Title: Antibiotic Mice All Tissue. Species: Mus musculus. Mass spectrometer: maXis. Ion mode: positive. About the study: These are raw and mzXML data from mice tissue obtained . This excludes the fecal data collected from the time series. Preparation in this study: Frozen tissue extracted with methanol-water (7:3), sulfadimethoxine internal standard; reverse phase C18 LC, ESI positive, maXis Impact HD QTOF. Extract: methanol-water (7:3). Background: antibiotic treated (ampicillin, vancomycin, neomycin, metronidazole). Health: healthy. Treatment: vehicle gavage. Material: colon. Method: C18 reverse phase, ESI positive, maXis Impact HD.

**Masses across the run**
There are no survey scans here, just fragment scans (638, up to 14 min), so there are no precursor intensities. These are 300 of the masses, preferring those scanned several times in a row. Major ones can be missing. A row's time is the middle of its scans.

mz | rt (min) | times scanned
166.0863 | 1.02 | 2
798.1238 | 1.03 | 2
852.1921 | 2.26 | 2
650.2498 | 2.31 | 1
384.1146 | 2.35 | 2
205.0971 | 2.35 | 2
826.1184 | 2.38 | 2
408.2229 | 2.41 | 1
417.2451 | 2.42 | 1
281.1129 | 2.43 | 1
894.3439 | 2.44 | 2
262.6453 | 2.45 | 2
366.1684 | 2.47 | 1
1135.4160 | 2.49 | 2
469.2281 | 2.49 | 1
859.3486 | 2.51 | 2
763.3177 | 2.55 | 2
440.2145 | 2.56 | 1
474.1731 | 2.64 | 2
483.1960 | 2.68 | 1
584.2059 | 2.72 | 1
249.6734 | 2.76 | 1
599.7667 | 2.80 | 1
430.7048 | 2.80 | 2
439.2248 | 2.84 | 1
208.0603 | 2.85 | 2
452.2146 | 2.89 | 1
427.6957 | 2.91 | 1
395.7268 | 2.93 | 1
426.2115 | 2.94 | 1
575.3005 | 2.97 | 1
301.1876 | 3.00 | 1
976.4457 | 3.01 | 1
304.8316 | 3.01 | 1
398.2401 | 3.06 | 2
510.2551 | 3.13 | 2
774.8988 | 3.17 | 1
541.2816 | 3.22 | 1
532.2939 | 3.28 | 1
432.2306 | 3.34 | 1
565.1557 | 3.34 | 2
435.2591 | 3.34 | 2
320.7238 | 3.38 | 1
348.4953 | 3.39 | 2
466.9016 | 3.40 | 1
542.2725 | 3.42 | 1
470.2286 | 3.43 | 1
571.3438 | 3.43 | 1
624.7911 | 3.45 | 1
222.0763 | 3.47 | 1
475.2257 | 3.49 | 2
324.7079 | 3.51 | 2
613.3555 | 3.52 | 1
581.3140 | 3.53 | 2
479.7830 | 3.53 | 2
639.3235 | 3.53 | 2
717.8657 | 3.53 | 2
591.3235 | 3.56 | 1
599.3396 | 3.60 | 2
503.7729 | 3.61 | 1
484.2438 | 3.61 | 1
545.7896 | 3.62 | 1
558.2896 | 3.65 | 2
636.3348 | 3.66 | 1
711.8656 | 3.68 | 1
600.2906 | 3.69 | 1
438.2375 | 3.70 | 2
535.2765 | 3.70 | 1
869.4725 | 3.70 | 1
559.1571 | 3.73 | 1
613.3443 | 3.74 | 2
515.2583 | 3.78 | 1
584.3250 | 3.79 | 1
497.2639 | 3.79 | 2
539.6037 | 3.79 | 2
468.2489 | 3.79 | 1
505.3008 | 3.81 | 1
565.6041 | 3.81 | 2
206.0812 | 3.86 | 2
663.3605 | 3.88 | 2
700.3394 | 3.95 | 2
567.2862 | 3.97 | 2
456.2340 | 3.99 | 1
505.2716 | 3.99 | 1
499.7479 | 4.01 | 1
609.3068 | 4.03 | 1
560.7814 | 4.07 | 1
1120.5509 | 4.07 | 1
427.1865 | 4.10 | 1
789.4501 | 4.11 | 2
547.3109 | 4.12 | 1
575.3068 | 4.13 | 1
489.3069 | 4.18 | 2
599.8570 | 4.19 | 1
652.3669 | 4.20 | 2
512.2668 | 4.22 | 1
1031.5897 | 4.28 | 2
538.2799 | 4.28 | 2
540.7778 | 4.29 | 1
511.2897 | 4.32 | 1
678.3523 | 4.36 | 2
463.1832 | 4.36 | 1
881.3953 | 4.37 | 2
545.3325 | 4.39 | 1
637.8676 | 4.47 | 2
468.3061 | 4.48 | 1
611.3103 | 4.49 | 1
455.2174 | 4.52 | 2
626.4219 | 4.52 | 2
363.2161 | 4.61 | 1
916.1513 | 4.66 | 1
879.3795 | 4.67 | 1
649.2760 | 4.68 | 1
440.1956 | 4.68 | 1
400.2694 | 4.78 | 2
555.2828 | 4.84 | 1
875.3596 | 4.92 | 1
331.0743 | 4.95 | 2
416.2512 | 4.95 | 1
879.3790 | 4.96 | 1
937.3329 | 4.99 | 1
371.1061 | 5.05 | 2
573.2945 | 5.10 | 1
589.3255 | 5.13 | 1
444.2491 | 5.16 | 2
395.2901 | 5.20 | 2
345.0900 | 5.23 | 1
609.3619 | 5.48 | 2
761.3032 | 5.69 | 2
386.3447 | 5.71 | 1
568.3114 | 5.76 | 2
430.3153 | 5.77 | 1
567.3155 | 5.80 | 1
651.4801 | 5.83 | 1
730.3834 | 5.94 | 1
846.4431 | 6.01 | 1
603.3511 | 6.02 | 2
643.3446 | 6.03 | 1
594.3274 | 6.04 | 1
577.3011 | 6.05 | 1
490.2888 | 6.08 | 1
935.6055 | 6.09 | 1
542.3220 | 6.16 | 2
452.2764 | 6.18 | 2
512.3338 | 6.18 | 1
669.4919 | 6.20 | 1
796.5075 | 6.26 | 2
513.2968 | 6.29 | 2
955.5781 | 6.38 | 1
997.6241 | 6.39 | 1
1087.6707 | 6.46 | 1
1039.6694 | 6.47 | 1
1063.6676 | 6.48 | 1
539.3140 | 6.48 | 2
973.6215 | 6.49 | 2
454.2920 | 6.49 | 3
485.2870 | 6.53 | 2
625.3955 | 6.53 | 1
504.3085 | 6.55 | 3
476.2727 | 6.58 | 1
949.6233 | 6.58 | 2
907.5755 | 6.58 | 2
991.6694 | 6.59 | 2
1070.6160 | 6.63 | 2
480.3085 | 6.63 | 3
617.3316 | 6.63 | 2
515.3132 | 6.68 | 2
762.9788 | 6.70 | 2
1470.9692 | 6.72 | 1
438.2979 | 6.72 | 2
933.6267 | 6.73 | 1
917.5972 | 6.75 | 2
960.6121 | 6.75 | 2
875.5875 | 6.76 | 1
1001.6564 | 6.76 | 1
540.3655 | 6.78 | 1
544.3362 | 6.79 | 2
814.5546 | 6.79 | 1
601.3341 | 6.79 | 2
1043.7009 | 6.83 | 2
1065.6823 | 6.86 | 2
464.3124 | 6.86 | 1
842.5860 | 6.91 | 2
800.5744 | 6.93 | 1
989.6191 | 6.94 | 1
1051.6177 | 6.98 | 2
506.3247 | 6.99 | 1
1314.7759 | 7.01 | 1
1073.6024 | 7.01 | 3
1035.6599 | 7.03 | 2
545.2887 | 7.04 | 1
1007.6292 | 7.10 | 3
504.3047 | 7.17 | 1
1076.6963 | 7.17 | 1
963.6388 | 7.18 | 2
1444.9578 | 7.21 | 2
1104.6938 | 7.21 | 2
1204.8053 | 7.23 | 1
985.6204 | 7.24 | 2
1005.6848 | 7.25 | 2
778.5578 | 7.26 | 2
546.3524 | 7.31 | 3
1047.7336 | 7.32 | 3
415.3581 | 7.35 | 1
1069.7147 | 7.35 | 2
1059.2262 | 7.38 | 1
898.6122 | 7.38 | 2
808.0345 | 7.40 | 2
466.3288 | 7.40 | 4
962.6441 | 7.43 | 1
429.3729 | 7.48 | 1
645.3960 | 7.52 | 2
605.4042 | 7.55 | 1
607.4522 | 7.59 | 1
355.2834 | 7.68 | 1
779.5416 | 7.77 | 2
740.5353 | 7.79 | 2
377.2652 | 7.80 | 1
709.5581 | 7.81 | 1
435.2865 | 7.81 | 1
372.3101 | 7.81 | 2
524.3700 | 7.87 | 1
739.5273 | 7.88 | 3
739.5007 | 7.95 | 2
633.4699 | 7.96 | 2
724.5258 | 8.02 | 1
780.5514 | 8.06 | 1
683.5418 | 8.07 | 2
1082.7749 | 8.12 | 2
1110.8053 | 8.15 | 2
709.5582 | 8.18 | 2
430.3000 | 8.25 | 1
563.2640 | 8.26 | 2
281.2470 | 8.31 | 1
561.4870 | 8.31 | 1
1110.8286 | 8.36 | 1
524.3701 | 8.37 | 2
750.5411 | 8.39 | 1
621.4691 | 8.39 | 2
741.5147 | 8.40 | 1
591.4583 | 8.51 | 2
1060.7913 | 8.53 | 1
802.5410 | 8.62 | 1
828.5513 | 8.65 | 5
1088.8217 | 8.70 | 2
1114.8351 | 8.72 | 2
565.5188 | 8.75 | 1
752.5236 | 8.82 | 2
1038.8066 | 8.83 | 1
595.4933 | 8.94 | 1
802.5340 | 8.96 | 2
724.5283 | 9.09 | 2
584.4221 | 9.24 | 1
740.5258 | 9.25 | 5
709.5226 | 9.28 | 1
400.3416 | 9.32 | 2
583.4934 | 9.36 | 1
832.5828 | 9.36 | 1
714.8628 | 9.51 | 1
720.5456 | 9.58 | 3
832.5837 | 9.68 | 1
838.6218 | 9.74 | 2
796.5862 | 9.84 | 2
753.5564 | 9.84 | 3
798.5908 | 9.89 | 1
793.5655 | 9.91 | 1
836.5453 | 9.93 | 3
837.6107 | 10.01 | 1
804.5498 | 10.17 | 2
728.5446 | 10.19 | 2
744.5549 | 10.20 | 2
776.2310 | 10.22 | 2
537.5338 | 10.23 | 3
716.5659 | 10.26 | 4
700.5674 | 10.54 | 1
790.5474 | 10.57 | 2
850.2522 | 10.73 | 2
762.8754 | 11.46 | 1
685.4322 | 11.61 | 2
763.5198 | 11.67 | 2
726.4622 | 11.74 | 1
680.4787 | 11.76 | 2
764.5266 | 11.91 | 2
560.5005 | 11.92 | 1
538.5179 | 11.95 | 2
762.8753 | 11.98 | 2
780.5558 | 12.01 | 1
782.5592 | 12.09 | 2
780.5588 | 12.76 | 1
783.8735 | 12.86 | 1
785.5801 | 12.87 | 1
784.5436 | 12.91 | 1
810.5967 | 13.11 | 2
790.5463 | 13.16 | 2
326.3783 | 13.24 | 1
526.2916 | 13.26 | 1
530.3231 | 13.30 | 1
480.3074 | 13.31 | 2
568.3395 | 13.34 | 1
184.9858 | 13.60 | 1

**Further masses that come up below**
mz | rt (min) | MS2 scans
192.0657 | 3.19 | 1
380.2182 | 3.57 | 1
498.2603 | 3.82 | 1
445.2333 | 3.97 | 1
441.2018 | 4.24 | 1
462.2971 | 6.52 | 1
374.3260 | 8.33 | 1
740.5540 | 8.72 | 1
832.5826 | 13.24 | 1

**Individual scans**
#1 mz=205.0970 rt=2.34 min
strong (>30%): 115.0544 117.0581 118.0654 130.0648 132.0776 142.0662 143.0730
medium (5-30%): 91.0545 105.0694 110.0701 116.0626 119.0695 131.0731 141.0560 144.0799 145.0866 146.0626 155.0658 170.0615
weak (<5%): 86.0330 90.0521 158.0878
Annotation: C11H12N2O2, seen as [M+H]+. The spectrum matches Tryptophan, NC(Cc1c[nH]c2ccccc12)C(=O)O (MSI level 2).
Assigned peaks:
  144.0799 C10H10N+
  143.0730 C10H9N+•
  131.0731 C9H9N+•
  130.0648 C9H8N+ indolylmethyl (quinolinium)
  118.0654 C8H8N+
  115.0544 C9H7+
  105.0694 C8H9+
  91.0545 C7H7+

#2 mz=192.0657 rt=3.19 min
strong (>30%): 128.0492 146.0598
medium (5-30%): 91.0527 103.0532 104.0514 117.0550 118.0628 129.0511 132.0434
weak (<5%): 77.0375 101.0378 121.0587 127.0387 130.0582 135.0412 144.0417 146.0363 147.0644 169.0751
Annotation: [M+H]+ of (2-oxo-2,3-dihydro-1H-indol-3-yl)acetic acid (C10H9NO3); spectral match. C1(=O)Nc2ccccc2C1CC(=O)O The spectrum does not separate it from 2-oxo-1,2,3,4-tetrahydroquinoline-4-carboxylic acid (O=C1CC(C(=O)O)c2ccccc2N1).
Assigned peaks:
  146.0598 C9H8NO+
  132.0434 C8H6NO+
  128.0492 C9H6N+
  103.0532 C8H7+
  101.0378 C8H5+
  77.0375 C6H5+

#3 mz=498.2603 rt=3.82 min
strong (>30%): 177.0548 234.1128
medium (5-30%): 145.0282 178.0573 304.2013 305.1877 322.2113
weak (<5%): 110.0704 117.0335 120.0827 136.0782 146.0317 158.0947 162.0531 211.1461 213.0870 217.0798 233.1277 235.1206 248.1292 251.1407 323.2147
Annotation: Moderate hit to Di-feruloyl-spermidine, COc1cc(C=CC(=O)NCCCCNCCCNC(=O)C=Cc2ccc(O)c(OC)c2)ccc1O; C27H35N3O6 as [M+H]+. The formula is firmer than the structure.
Assigned peaks:
  322.2113 C17H28N3O3+
  234.1128 C13H16NO3+
  177.0548 C10H9O3+
  145.0282 C9H5O2+

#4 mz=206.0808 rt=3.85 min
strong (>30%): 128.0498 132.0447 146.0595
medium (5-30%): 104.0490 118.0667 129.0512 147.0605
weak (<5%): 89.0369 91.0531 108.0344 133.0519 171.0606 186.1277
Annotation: Tentatively Methyl oxindole-3-acetate, COC(=O)CC1C(=O)Nc2ccccc21 (C11H11NO3, [M+H]+). Confidence 0.68. Likely class: Indoles and derivatives.
Assigned peaks:
  146.0595 C9H8NO+
  132.0447 C8H6NO+
  128.0498 C9H6N+
  104.0490 C7H6N+
Ranked candidates for C11H11NO3 [M+H]+:
  0.68 Methyl oxindole-3-acetate, COC(=O)CC1C(=O)Nc2ccccc21
  0.04 2-(4-oxo-2,3-dihydro-1H-quinolin-2-yl)acetic acid, O=C(O)CC1CC(=O)c2ccccc2N1
  0.28 not listed

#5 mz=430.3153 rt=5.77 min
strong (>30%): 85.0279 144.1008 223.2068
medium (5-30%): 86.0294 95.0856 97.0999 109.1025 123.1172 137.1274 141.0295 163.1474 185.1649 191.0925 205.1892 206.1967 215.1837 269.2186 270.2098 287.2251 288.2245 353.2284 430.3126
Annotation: CAR 16:1;O2, C23H43NO6, [M+H]+; acylcarnitine by its class-specific fragments.
Assigned peaks:
  163.1474 C12H19+
  144.1008 C7H14NO2+
  123.1172 C9H15+
  95.0856 C7H11+
  85.0279 C4H5O2+

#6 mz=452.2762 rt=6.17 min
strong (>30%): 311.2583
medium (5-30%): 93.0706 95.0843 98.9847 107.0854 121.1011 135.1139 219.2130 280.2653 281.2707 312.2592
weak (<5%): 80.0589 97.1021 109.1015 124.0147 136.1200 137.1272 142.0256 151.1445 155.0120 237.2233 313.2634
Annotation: [M+H]+ of LPE 16:1, C21H42NO7P (rule-based lipid annotation).
Assigned peaks:
  311.2583 C19H35O3+
  121.1011 C9H13+
  109.1015 C8H13+
  107.0854 C8H11+
  98.9847 H4O4P+
  93.0706 C7H9+

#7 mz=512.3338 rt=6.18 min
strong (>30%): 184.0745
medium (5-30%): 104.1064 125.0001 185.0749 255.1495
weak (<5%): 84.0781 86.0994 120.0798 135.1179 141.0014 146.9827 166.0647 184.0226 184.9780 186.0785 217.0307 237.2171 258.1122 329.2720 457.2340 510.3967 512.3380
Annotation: Tentatively the lipid LPC 16:0;O (C24H50NO8P, [M+H]+). Confidence 0.73.
Assigned peaks:
  512.3380 C24H51NO8P+ (precursor)
  125.0001 C2H6O4P+
  104.1064 C5H14NO+

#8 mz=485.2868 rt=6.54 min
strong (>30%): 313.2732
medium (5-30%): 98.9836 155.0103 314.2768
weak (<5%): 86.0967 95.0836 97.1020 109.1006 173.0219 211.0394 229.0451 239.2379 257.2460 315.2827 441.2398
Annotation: C22H45O9P, seen as [M+H]+: LPG 16:0.
Assigned peaks:
  313.2732 C19H37O3+
  257.2460 C16H33O2+
  155.0103 C3H8O5P+
  109.1006 C8H13+

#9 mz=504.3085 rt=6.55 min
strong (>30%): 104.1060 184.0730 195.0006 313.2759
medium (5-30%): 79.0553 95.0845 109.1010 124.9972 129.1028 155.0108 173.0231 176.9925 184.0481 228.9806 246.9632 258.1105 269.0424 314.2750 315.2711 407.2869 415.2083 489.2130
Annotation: Lipid: LPC 17:3 (C25H46NO7P, [M+H]+).
Assigned peaks:
  313.2759 C22H35N+•
  258.1105 C8H21NO6P+
  184.0730 C5H15NO4P+
  155.0108 C3H8O5P+
  109.1010 C8H13+
  104.1060 C5H14NO+
  95.0845 C7H11+

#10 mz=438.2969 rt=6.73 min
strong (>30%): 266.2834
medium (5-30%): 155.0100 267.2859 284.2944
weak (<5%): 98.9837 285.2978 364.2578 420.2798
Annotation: Lipid LPE O-16:1 (C21H44NO6P, [M+H]+), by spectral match. Double-bond position and branching are not determined.
Assigned peaks:
  284.2944 C18H38NO+
  266.2834 C18H36N+
  155.0100 C3H8O5P+
  98.9837 H4O4P+

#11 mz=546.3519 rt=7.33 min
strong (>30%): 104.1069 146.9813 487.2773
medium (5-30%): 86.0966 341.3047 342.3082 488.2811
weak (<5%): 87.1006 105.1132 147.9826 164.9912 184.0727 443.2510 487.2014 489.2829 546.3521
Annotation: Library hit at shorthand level: LPC 18:0 | C26H54NO7P | [M+Na]+.
Assigned peaks:
  546.3521 C26H54NNaO7P+ (precursor)
  487.2773 C23H45NaO7P+
  341.3047 C21H41O3+
  146.9813 C2H5NaO4P+
  104.1069 C5H14NO+
  86.0966 C5H12N+

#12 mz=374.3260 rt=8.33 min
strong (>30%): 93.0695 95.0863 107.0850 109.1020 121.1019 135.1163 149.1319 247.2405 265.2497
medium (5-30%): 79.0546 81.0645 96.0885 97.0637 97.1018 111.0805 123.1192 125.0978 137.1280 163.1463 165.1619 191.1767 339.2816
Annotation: Likely the lipid MG 18:1 (C21H40O4, [M+NH4]+). Confidence 0.81.
Assigned peaks:
  247.2405 C18H31+
  149.1319 C11H17+
  135.1163 C10H15+
  121.1019 C9H13+
  111.0805 C7H11O+
  107.0850 C8H11+
  97.1018 C7H13+
  97.0637 C6H9O+
  95.0863 C7H11+
  93.0695 C7H9+
  79.0546 C6H7+

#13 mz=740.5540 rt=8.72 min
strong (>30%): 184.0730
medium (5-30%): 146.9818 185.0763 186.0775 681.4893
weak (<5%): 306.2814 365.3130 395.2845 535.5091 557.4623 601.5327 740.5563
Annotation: Likely the lipid PC O-34:4 (C42H78NO7P, [M+H]+). Confidence 0.82.
Assigned peaks:
  740.5563 C42H79NO7P+ (precursor)
  184.0730 C5H15NO4P+

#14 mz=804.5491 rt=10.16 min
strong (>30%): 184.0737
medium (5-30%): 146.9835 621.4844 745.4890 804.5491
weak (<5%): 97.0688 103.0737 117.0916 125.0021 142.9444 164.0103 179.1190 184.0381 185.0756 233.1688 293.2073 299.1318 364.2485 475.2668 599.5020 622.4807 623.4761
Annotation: [M+H]+ of PC 38:7, C46H78NO8P. Confidence 0.92.
Assigned peaks:
  804.5491 C46H79NO8P+ (precursor)
  184.0737 C5H15NO4P+
  146.9835 C4H4O4P+

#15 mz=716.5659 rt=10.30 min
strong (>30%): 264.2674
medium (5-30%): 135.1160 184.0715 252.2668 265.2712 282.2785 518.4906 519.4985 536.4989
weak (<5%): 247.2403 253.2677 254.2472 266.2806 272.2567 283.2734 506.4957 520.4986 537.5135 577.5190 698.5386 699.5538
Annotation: Likely the lipid HexCer 34:1;O3 (C40H77NO9, [M+H]+). Confidence 0.71.
Assigned peaks:
  518.4906 C34H64NO2+
  282.2785 C18H36NO+
  272.2567 C16H34NO2+
  264.2674 C18H34N+
  135.1160 C10H15+

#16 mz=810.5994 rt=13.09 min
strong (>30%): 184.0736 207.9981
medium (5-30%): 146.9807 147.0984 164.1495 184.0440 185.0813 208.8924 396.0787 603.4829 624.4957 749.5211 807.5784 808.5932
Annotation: [M+H]+ of PC 38:4, C46H84NO8P. Confidence 0.92.
Assigned peaks:
  624.4957 C33H71NO7P+
  185.0813 C9H13O4+
  184.0736 C5H15NO4P+

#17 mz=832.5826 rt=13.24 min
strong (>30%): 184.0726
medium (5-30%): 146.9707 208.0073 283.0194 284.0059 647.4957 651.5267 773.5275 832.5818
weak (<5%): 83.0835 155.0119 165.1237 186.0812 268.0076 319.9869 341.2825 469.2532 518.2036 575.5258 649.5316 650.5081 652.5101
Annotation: Fragments are those of a phosphatidylcholine. Mass fits PC 40:7, C48H82NO8P, as [M+H]+.
Assigned peaks:
  832.5818 C48H83NO8P+ (precursor)
  184.0726 C5H15NO4P+

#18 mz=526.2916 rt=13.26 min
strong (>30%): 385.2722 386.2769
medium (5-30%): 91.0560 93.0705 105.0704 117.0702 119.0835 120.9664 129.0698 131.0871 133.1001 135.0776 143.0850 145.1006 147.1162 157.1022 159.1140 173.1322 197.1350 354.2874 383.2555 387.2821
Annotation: Level 3: LPE 22:6 | C27H44NO7P | [M+H]+.
Assigned peaks:
  385.2722 C25H37O3+
  383.2555 C18H40O6P+
  173.1322 C13H17+
  147.1162 C11H15+
  145.1006 C11H13+
  143.0850 C11H11+
  133.1001 C10H13+
  129.0698 C10H9+
  117.0702 C9H9+
  105.0704 C8H9+
  93.0705 C7H9+

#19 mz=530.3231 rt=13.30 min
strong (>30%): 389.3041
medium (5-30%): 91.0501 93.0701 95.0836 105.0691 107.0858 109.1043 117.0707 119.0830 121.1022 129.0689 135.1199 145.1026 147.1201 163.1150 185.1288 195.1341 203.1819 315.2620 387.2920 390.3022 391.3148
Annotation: LPE 22:4, C27H48NO7P, [M+H]+; lysophosphatidylethanolamine by its class-specific fragments. The chain is known only by its carbons and double bonds.
Assigned peaks:
  389.3041 C25H41O3+
  129.0689 C10H9+
  107.0858 C8H11+
  105.0691 C8H9+
  93.0701 C7H9+

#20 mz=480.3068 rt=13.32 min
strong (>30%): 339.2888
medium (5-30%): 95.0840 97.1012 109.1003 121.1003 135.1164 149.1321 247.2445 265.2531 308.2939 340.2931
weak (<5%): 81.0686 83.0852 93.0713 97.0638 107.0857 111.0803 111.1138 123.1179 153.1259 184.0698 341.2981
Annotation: [M+H]+ of LPE 18:1, C23H46NO7P (rule-based lipid annotation).
Assigned peaks:
  339.2888 C21H39O3+
  308.2939 C20H38NO+
  265.2531 C18H33O+
  149.1321 C11H17+
  135.1164 C10H15+
  121.1003 C9H13+
  109.1003 C8H13+
  97.1012 C7H13+
  97.0638 C6H9O+

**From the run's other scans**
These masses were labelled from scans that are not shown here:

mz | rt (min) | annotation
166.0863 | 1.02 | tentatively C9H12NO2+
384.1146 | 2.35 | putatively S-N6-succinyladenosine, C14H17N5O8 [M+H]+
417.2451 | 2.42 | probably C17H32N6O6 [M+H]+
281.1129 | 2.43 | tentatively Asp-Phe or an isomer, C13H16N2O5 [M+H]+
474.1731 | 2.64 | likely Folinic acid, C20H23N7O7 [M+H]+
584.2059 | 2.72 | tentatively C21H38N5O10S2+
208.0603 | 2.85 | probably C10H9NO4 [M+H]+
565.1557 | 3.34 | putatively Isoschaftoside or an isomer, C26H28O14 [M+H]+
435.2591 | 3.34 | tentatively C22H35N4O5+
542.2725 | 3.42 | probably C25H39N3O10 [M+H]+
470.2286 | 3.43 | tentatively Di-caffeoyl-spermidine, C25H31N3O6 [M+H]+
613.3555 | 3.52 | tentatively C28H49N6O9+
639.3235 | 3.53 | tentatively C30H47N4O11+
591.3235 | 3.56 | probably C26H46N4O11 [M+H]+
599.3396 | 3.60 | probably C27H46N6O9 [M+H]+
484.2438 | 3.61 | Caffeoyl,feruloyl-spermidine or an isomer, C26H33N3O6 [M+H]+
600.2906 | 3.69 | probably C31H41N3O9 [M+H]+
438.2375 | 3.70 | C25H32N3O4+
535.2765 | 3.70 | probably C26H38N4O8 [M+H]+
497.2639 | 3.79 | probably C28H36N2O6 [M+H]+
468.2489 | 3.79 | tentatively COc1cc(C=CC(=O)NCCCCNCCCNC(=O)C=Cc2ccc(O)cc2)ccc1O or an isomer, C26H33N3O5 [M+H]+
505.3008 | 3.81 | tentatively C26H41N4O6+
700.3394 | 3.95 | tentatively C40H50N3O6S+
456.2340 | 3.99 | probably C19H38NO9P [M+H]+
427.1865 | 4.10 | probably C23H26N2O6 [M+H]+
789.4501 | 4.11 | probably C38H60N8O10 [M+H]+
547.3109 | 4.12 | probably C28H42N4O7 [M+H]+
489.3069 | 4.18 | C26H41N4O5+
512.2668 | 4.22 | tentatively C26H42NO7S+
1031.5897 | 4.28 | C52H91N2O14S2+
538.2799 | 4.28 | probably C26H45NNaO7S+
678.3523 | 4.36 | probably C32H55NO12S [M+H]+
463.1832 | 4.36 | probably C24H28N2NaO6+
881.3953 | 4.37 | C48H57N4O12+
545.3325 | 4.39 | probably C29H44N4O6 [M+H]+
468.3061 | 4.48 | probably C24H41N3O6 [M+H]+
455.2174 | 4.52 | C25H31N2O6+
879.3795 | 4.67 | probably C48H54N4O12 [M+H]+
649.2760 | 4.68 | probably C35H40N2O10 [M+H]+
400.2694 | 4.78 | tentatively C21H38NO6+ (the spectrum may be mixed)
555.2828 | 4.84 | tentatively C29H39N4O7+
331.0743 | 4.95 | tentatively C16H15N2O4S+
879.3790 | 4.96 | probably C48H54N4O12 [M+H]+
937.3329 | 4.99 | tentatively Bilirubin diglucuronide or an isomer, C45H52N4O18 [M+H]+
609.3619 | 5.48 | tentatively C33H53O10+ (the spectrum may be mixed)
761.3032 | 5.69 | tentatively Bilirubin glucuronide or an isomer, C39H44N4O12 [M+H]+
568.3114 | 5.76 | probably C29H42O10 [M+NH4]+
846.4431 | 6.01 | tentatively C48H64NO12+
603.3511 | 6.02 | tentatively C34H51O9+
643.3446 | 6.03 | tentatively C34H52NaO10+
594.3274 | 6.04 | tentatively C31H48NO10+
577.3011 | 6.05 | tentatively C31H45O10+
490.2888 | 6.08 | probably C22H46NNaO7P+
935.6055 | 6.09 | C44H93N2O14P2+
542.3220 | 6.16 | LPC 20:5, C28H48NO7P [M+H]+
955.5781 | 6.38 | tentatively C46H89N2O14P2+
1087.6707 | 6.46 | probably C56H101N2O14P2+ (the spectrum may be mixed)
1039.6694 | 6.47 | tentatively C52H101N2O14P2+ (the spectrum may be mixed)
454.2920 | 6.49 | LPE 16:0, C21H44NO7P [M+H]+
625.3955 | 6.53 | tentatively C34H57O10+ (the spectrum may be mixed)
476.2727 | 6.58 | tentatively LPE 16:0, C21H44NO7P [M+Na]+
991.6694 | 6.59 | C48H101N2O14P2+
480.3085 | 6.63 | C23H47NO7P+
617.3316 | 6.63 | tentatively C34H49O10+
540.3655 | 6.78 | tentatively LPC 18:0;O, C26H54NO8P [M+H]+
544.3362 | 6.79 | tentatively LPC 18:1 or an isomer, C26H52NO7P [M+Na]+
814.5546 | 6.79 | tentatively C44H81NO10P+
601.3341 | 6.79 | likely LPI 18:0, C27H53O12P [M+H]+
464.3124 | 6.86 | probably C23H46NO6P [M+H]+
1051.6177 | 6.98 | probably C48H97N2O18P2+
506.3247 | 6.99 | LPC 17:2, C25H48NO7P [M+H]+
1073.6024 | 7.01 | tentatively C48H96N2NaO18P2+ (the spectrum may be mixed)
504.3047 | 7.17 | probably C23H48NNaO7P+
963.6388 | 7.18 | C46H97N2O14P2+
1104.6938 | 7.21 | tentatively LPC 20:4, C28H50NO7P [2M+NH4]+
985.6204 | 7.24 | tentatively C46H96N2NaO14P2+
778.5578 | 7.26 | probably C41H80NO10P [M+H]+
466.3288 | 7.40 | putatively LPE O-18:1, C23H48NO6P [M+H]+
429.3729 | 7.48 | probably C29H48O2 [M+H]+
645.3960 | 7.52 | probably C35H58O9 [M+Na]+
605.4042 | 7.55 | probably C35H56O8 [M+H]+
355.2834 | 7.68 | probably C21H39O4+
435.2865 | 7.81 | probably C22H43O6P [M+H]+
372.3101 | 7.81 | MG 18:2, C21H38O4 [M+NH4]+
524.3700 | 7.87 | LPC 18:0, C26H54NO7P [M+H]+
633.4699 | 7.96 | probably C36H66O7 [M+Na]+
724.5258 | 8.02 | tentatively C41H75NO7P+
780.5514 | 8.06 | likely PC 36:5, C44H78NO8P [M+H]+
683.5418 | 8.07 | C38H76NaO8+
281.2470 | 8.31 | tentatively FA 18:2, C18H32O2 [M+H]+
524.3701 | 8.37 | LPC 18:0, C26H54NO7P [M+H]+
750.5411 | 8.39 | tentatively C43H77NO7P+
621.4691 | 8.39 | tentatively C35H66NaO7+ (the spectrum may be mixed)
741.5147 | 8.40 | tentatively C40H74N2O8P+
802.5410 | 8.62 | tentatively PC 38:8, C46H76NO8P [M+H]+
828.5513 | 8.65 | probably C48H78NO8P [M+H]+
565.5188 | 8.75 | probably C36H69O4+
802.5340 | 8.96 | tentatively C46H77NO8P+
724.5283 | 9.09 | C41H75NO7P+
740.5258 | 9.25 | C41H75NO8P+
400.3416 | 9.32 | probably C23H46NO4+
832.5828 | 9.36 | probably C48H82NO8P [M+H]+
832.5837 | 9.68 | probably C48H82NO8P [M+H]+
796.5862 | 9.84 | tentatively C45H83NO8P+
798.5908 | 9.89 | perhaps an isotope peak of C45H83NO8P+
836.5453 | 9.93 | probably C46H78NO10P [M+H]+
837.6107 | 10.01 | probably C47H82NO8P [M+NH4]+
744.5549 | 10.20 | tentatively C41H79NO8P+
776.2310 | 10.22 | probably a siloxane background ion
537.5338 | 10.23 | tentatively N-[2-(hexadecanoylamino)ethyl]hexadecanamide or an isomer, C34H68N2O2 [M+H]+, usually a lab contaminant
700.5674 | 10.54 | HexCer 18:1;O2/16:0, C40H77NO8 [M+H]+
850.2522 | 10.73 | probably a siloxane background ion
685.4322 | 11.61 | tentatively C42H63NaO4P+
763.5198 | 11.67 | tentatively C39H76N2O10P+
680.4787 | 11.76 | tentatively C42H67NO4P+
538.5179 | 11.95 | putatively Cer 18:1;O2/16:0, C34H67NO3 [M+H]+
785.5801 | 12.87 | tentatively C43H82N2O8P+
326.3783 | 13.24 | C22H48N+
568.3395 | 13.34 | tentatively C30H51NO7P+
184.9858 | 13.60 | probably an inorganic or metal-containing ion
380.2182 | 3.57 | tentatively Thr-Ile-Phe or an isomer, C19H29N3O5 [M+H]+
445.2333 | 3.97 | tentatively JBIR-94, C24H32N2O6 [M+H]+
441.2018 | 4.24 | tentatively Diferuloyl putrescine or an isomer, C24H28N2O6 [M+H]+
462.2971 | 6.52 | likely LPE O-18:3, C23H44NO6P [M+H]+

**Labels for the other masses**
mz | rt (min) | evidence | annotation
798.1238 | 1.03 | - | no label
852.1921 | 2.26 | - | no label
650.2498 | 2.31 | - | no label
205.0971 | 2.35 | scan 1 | putatively Tryptophan, C11H12N2O2 [M+H]+
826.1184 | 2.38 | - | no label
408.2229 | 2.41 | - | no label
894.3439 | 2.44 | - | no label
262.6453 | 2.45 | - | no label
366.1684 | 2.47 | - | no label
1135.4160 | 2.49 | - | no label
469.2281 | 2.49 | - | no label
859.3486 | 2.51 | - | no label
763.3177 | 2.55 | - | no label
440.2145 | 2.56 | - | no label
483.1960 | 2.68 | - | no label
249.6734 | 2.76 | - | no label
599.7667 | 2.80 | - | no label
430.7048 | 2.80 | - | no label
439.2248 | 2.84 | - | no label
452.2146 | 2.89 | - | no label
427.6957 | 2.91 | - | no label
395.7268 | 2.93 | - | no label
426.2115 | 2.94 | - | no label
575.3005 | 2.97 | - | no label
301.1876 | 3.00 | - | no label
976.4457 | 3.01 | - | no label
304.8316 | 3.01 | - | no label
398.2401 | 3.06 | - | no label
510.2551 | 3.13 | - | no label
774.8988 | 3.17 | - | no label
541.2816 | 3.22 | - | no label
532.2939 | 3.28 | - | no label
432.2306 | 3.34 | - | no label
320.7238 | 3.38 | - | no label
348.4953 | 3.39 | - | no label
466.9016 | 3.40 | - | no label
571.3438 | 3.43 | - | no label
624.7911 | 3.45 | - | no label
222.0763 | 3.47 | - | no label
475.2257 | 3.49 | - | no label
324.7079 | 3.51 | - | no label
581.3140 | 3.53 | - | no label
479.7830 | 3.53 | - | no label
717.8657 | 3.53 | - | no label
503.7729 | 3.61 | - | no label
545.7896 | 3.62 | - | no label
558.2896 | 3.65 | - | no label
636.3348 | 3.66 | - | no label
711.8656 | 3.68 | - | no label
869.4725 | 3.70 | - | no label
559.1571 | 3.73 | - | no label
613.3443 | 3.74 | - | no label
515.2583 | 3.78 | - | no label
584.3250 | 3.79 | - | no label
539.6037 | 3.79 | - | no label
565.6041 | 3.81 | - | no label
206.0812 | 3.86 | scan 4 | tentatively Methyl oxindole-3-acetate, C11H11NO3 [M+H]+
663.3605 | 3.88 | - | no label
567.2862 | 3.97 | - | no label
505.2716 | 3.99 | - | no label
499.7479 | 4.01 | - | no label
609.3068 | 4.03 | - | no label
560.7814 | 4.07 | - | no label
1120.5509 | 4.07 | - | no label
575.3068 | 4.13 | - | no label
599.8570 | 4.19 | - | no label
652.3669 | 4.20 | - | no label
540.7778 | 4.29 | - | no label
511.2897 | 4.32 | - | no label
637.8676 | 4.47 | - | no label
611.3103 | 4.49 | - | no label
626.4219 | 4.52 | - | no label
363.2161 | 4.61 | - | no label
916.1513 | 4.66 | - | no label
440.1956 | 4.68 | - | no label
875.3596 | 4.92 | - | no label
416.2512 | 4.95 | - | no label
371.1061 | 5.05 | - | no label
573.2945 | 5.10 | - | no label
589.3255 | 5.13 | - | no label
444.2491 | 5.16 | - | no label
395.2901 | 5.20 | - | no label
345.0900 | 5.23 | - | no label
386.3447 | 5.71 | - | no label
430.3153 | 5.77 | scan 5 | CAR 16:1;O2, C23H43NO6 [M+H]+
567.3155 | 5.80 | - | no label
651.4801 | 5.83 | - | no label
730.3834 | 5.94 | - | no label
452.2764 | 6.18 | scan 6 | LPE 16:1, C21H42NO7P [M+H]+
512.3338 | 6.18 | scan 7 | tentatively LPC 16:0;O, C24H50NO8P [M+H]+
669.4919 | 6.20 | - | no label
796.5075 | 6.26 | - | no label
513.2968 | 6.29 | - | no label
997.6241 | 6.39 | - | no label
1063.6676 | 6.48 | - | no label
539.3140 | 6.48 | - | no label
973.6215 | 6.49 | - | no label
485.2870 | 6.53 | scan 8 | putatively LPG 16:0, C22H45O9P [M+H]+
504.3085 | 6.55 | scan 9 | LPC 17:3, C25H46NO7P [M+H]+
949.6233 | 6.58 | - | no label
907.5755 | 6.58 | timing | probably [2M+H]+ of the molecule that gives 476.2727 (tentatively LPE 16:0)
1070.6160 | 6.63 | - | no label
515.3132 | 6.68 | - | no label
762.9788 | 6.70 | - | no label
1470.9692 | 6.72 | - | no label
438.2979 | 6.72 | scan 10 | putatively LPE O-16:1, C21H44NO6P [M+H]+
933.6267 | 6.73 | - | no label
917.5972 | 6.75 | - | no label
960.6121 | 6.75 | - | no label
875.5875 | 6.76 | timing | probably [2M+H]+ of the molecule that gives 438.2979 (putatively LPE O-16:1)
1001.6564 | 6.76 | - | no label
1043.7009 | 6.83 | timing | probably [2M+H]+ of the molecule that gives 544.3362 (tentatively LPC 18:1 or an isomer)
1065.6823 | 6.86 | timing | probably [2M+Na]+ of the molecule that gives 544.3362 (tentatively LPC 18:1 or an isomer)
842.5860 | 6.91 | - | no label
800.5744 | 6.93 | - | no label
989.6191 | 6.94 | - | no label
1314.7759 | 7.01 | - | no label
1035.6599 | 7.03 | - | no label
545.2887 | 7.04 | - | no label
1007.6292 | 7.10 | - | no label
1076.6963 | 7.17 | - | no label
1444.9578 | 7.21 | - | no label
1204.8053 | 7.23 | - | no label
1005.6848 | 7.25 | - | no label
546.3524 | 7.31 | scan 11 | putatively LPC 18:0, C26H54NO7P [M+Na]+
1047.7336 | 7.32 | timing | probably [2M+H]+ of the molecule that gives 546.3524 (putatively LPC 18:0)
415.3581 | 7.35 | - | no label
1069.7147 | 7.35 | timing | probably [2M+Na]+ of the molecule that gives 546.3524 (putatively LPC 18:0)
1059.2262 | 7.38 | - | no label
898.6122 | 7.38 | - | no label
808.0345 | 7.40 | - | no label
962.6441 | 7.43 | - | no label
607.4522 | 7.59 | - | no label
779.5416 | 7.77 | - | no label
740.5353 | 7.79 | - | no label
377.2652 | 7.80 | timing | probably [M+Na]+ of the molecule that gives 372.3101 (MG 18:2)
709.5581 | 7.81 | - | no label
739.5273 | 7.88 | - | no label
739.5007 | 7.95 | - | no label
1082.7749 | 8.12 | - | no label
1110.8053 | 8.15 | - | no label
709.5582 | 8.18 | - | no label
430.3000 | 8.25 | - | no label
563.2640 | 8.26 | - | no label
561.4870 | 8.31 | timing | probably [2M+H]+ of the molecule that gives 281.2470 (tentatively FA 18:2)
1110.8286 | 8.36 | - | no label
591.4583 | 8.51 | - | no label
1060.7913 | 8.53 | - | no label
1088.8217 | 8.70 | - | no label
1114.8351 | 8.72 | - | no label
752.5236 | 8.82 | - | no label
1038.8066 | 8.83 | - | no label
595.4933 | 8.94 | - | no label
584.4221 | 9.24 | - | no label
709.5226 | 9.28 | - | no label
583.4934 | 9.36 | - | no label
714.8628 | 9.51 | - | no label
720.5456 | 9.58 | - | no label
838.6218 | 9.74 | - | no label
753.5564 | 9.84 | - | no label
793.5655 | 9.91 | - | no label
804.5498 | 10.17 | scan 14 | PC 38:7, C46H78NO8P [M+H]+
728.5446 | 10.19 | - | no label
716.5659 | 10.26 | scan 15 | likely HexCer 34:1;O3, C40H77NO9 [M+H]+
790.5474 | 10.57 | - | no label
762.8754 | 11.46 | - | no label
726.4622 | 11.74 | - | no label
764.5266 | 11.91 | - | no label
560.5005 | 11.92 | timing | probably [M+Na]+ of the molecule that gives 538.5179 (putatively Cer 18:1;O2/16:0)
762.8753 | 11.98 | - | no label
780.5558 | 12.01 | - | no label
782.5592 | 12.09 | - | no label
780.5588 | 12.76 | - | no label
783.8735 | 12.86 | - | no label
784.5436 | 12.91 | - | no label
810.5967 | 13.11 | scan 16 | PC 38:4, C46H84NO8P [M+H]+
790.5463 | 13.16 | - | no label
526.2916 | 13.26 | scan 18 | LPE 22:6, C27H44NO7P [M+H]+
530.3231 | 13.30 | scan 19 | LPE 22:4, C27H48NO7P [M+H]+
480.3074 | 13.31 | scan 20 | LPE 18:1, C23H46NO7P [M+H]+
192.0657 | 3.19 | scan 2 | putatively (2-oxo-2,3-dihydro-1H-indol-3-yl)acetic acid or an isomer, C10H9NO3 [M+H]+
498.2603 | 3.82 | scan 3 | tentatively Di-feruloyl-spermidine or an isomer, C27H35N3O6 [M+H]+
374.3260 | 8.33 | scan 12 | likely MG 18:1, C21H40O4 [M+NH4]+
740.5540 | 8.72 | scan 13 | likely PC O-34:4, C42H78NO7P [M+H]+
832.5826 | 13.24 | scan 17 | PC 40:7, C48H82NO8P [M+H]+

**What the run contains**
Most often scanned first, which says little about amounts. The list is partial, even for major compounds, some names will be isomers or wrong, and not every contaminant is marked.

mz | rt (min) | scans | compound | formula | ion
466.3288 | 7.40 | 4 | putatively LPE O-18:1 | C23H48NO6P | [M+H]+
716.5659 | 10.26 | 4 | likely HexCer 34:1;O3 | C40H77NO9 | [M+H]+
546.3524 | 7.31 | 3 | putatively LPC 18:0 | C26H54NO7P | [M+Na]+
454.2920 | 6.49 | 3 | LPE 16:0 | C21H44NO7P | [M+H]+
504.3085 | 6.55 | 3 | LPC 17:3 | C25H46NO7P | [M+H]+
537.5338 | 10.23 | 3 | tentatively N-[2-(hexadecanoylamino)ethyl]hexadecanamide or an isomer, usually a lab contaminant | C34H68N2O2 | [M+H]+
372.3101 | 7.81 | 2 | MG 18:2 | C21H38O4 | [M+NH4]+
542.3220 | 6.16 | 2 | LPC 20:5 | C28H48NO7P | [M+H]+
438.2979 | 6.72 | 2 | putatively LPE O-16:1 | C21H44NO6P | [M+H]+
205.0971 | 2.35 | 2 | putatively Tryptophan | C11H12N2O2 | [M+H]+
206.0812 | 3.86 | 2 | tentatively Methyl oxindole-3-acetate | C11H11NO3 | [M+H]+
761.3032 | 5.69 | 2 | tentatively Bilirubin glucuronide or an isomer | C39H44N4O12 | [M+H]+
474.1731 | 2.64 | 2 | likely Folinic acid | C20H23N7O7 | [M+H]+
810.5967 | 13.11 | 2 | PC 38:4 | C46H84NO8P | [M+H]+
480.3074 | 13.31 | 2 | LPE 18:1 | C23H46NO7P | [M+H]+
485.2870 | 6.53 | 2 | putatively LPG 16:0 | C22H45O9P | [M+H]+
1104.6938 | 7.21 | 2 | tentatively LPC 20:4 | C28H50NO7P | [2M+NH4]+
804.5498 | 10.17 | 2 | PC 38:7 | C46H78NO8P | [M+H]+
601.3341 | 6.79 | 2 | likely LPI 18:0 | C27H53O12P | [M+H]+
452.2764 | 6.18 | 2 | LPE 16:1 | C21H42NO7P | [M+H]+
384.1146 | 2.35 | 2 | putatively S-N6-succinyladenosine | C14H17N5O8 | [M+H]+
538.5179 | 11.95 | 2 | putatively Cer 18:1;O2/16:0 | C34H67NO3 | [M+H]+
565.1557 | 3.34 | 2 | putatively Isoschaftoside or an isomer | C26H28O14 | [M+H]+
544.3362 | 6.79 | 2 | tentatively LPC 18:1 or an isomer | C26H52NO7P | [M+Na]+
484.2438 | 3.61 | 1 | Caffeoyl,feruloyl-spermidine or an isomer | C26H33N3O6 | [M+H]+
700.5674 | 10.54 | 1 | HexCer 18:1;O2/16:0 | C40H77NO8 | [M+H]+
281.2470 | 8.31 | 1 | tentatively FA 18:2 | C18H32O2 | [M+H]+
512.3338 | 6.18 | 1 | tentatively LPC 16:0;O | C24H50NO8P | [M+H]+
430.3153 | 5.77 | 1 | CAR 16:1;O2 | C23H43NO6 | [M+H]+
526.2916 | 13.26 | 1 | LPE 22:6 | C27H44NO7P | [M+H]+
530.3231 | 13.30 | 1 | LPE 22:4 | C27H48NO7P | [M+H]+
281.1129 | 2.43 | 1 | tentatively Asp-Phe or an isomer | C13H16N2O5 | [M+H]+
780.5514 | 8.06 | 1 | likely PC 36:5 | C44H78NO8P | [M+H]+
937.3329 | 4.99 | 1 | tentatively Bilirubin diglucuronide or an isomer | C45H52N4O18 | [M+H]+
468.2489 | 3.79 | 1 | tentatively COc1cc(C=CC(=O)NCCCCNCCCNC(=O)C=Cc2ccc(O)cc2)ccc1O or an isomer | C26H33N3O5 | [M+H]+
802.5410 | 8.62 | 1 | tentatively PC 38:8 | C46H76NO8P | [M+H]+
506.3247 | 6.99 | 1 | LPC 17:2 | C25H48NO7P | [M+H]+
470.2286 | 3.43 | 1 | tentatively Di-caffeoyl-spermidine | C25H31N3O6 | [M+H]+
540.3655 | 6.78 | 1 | tentatively LPC 18:0;O | C26H54NO8P | [M+H]+
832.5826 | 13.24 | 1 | PC 40:7 | C48H82NO8P | [M+H]+
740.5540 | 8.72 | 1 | likely PC O-34:4 | C42H78NO7P | [M+H]+
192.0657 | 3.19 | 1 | putatively (2-oxo-2,3-dihydro-1H-indol-3-yl)acetic acid or an isomer | C10H9NO3 | [M+H]+
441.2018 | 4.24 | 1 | tentatively Diferuloyl putrescine or an isomer | C24H28N2O6 | [M+H]+
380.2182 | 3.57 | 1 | tentatively Thr-Ile-Phe or an isomer | C19H29N3O5 | [M+H]+
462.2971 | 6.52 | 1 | likely LPE O-18:3 | C23H44NO6P | [M+H]+
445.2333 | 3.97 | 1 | tentatively JBIR-94 | C24H32N2O6 | [M+H]+
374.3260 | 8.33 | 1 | likely MG 18:1 | C21H40O4 | [M+NH4]+
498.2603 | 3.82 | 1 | tentatively Di-feruloyl-spermidine or an isomer | C27H35N3O6 | [M+H]+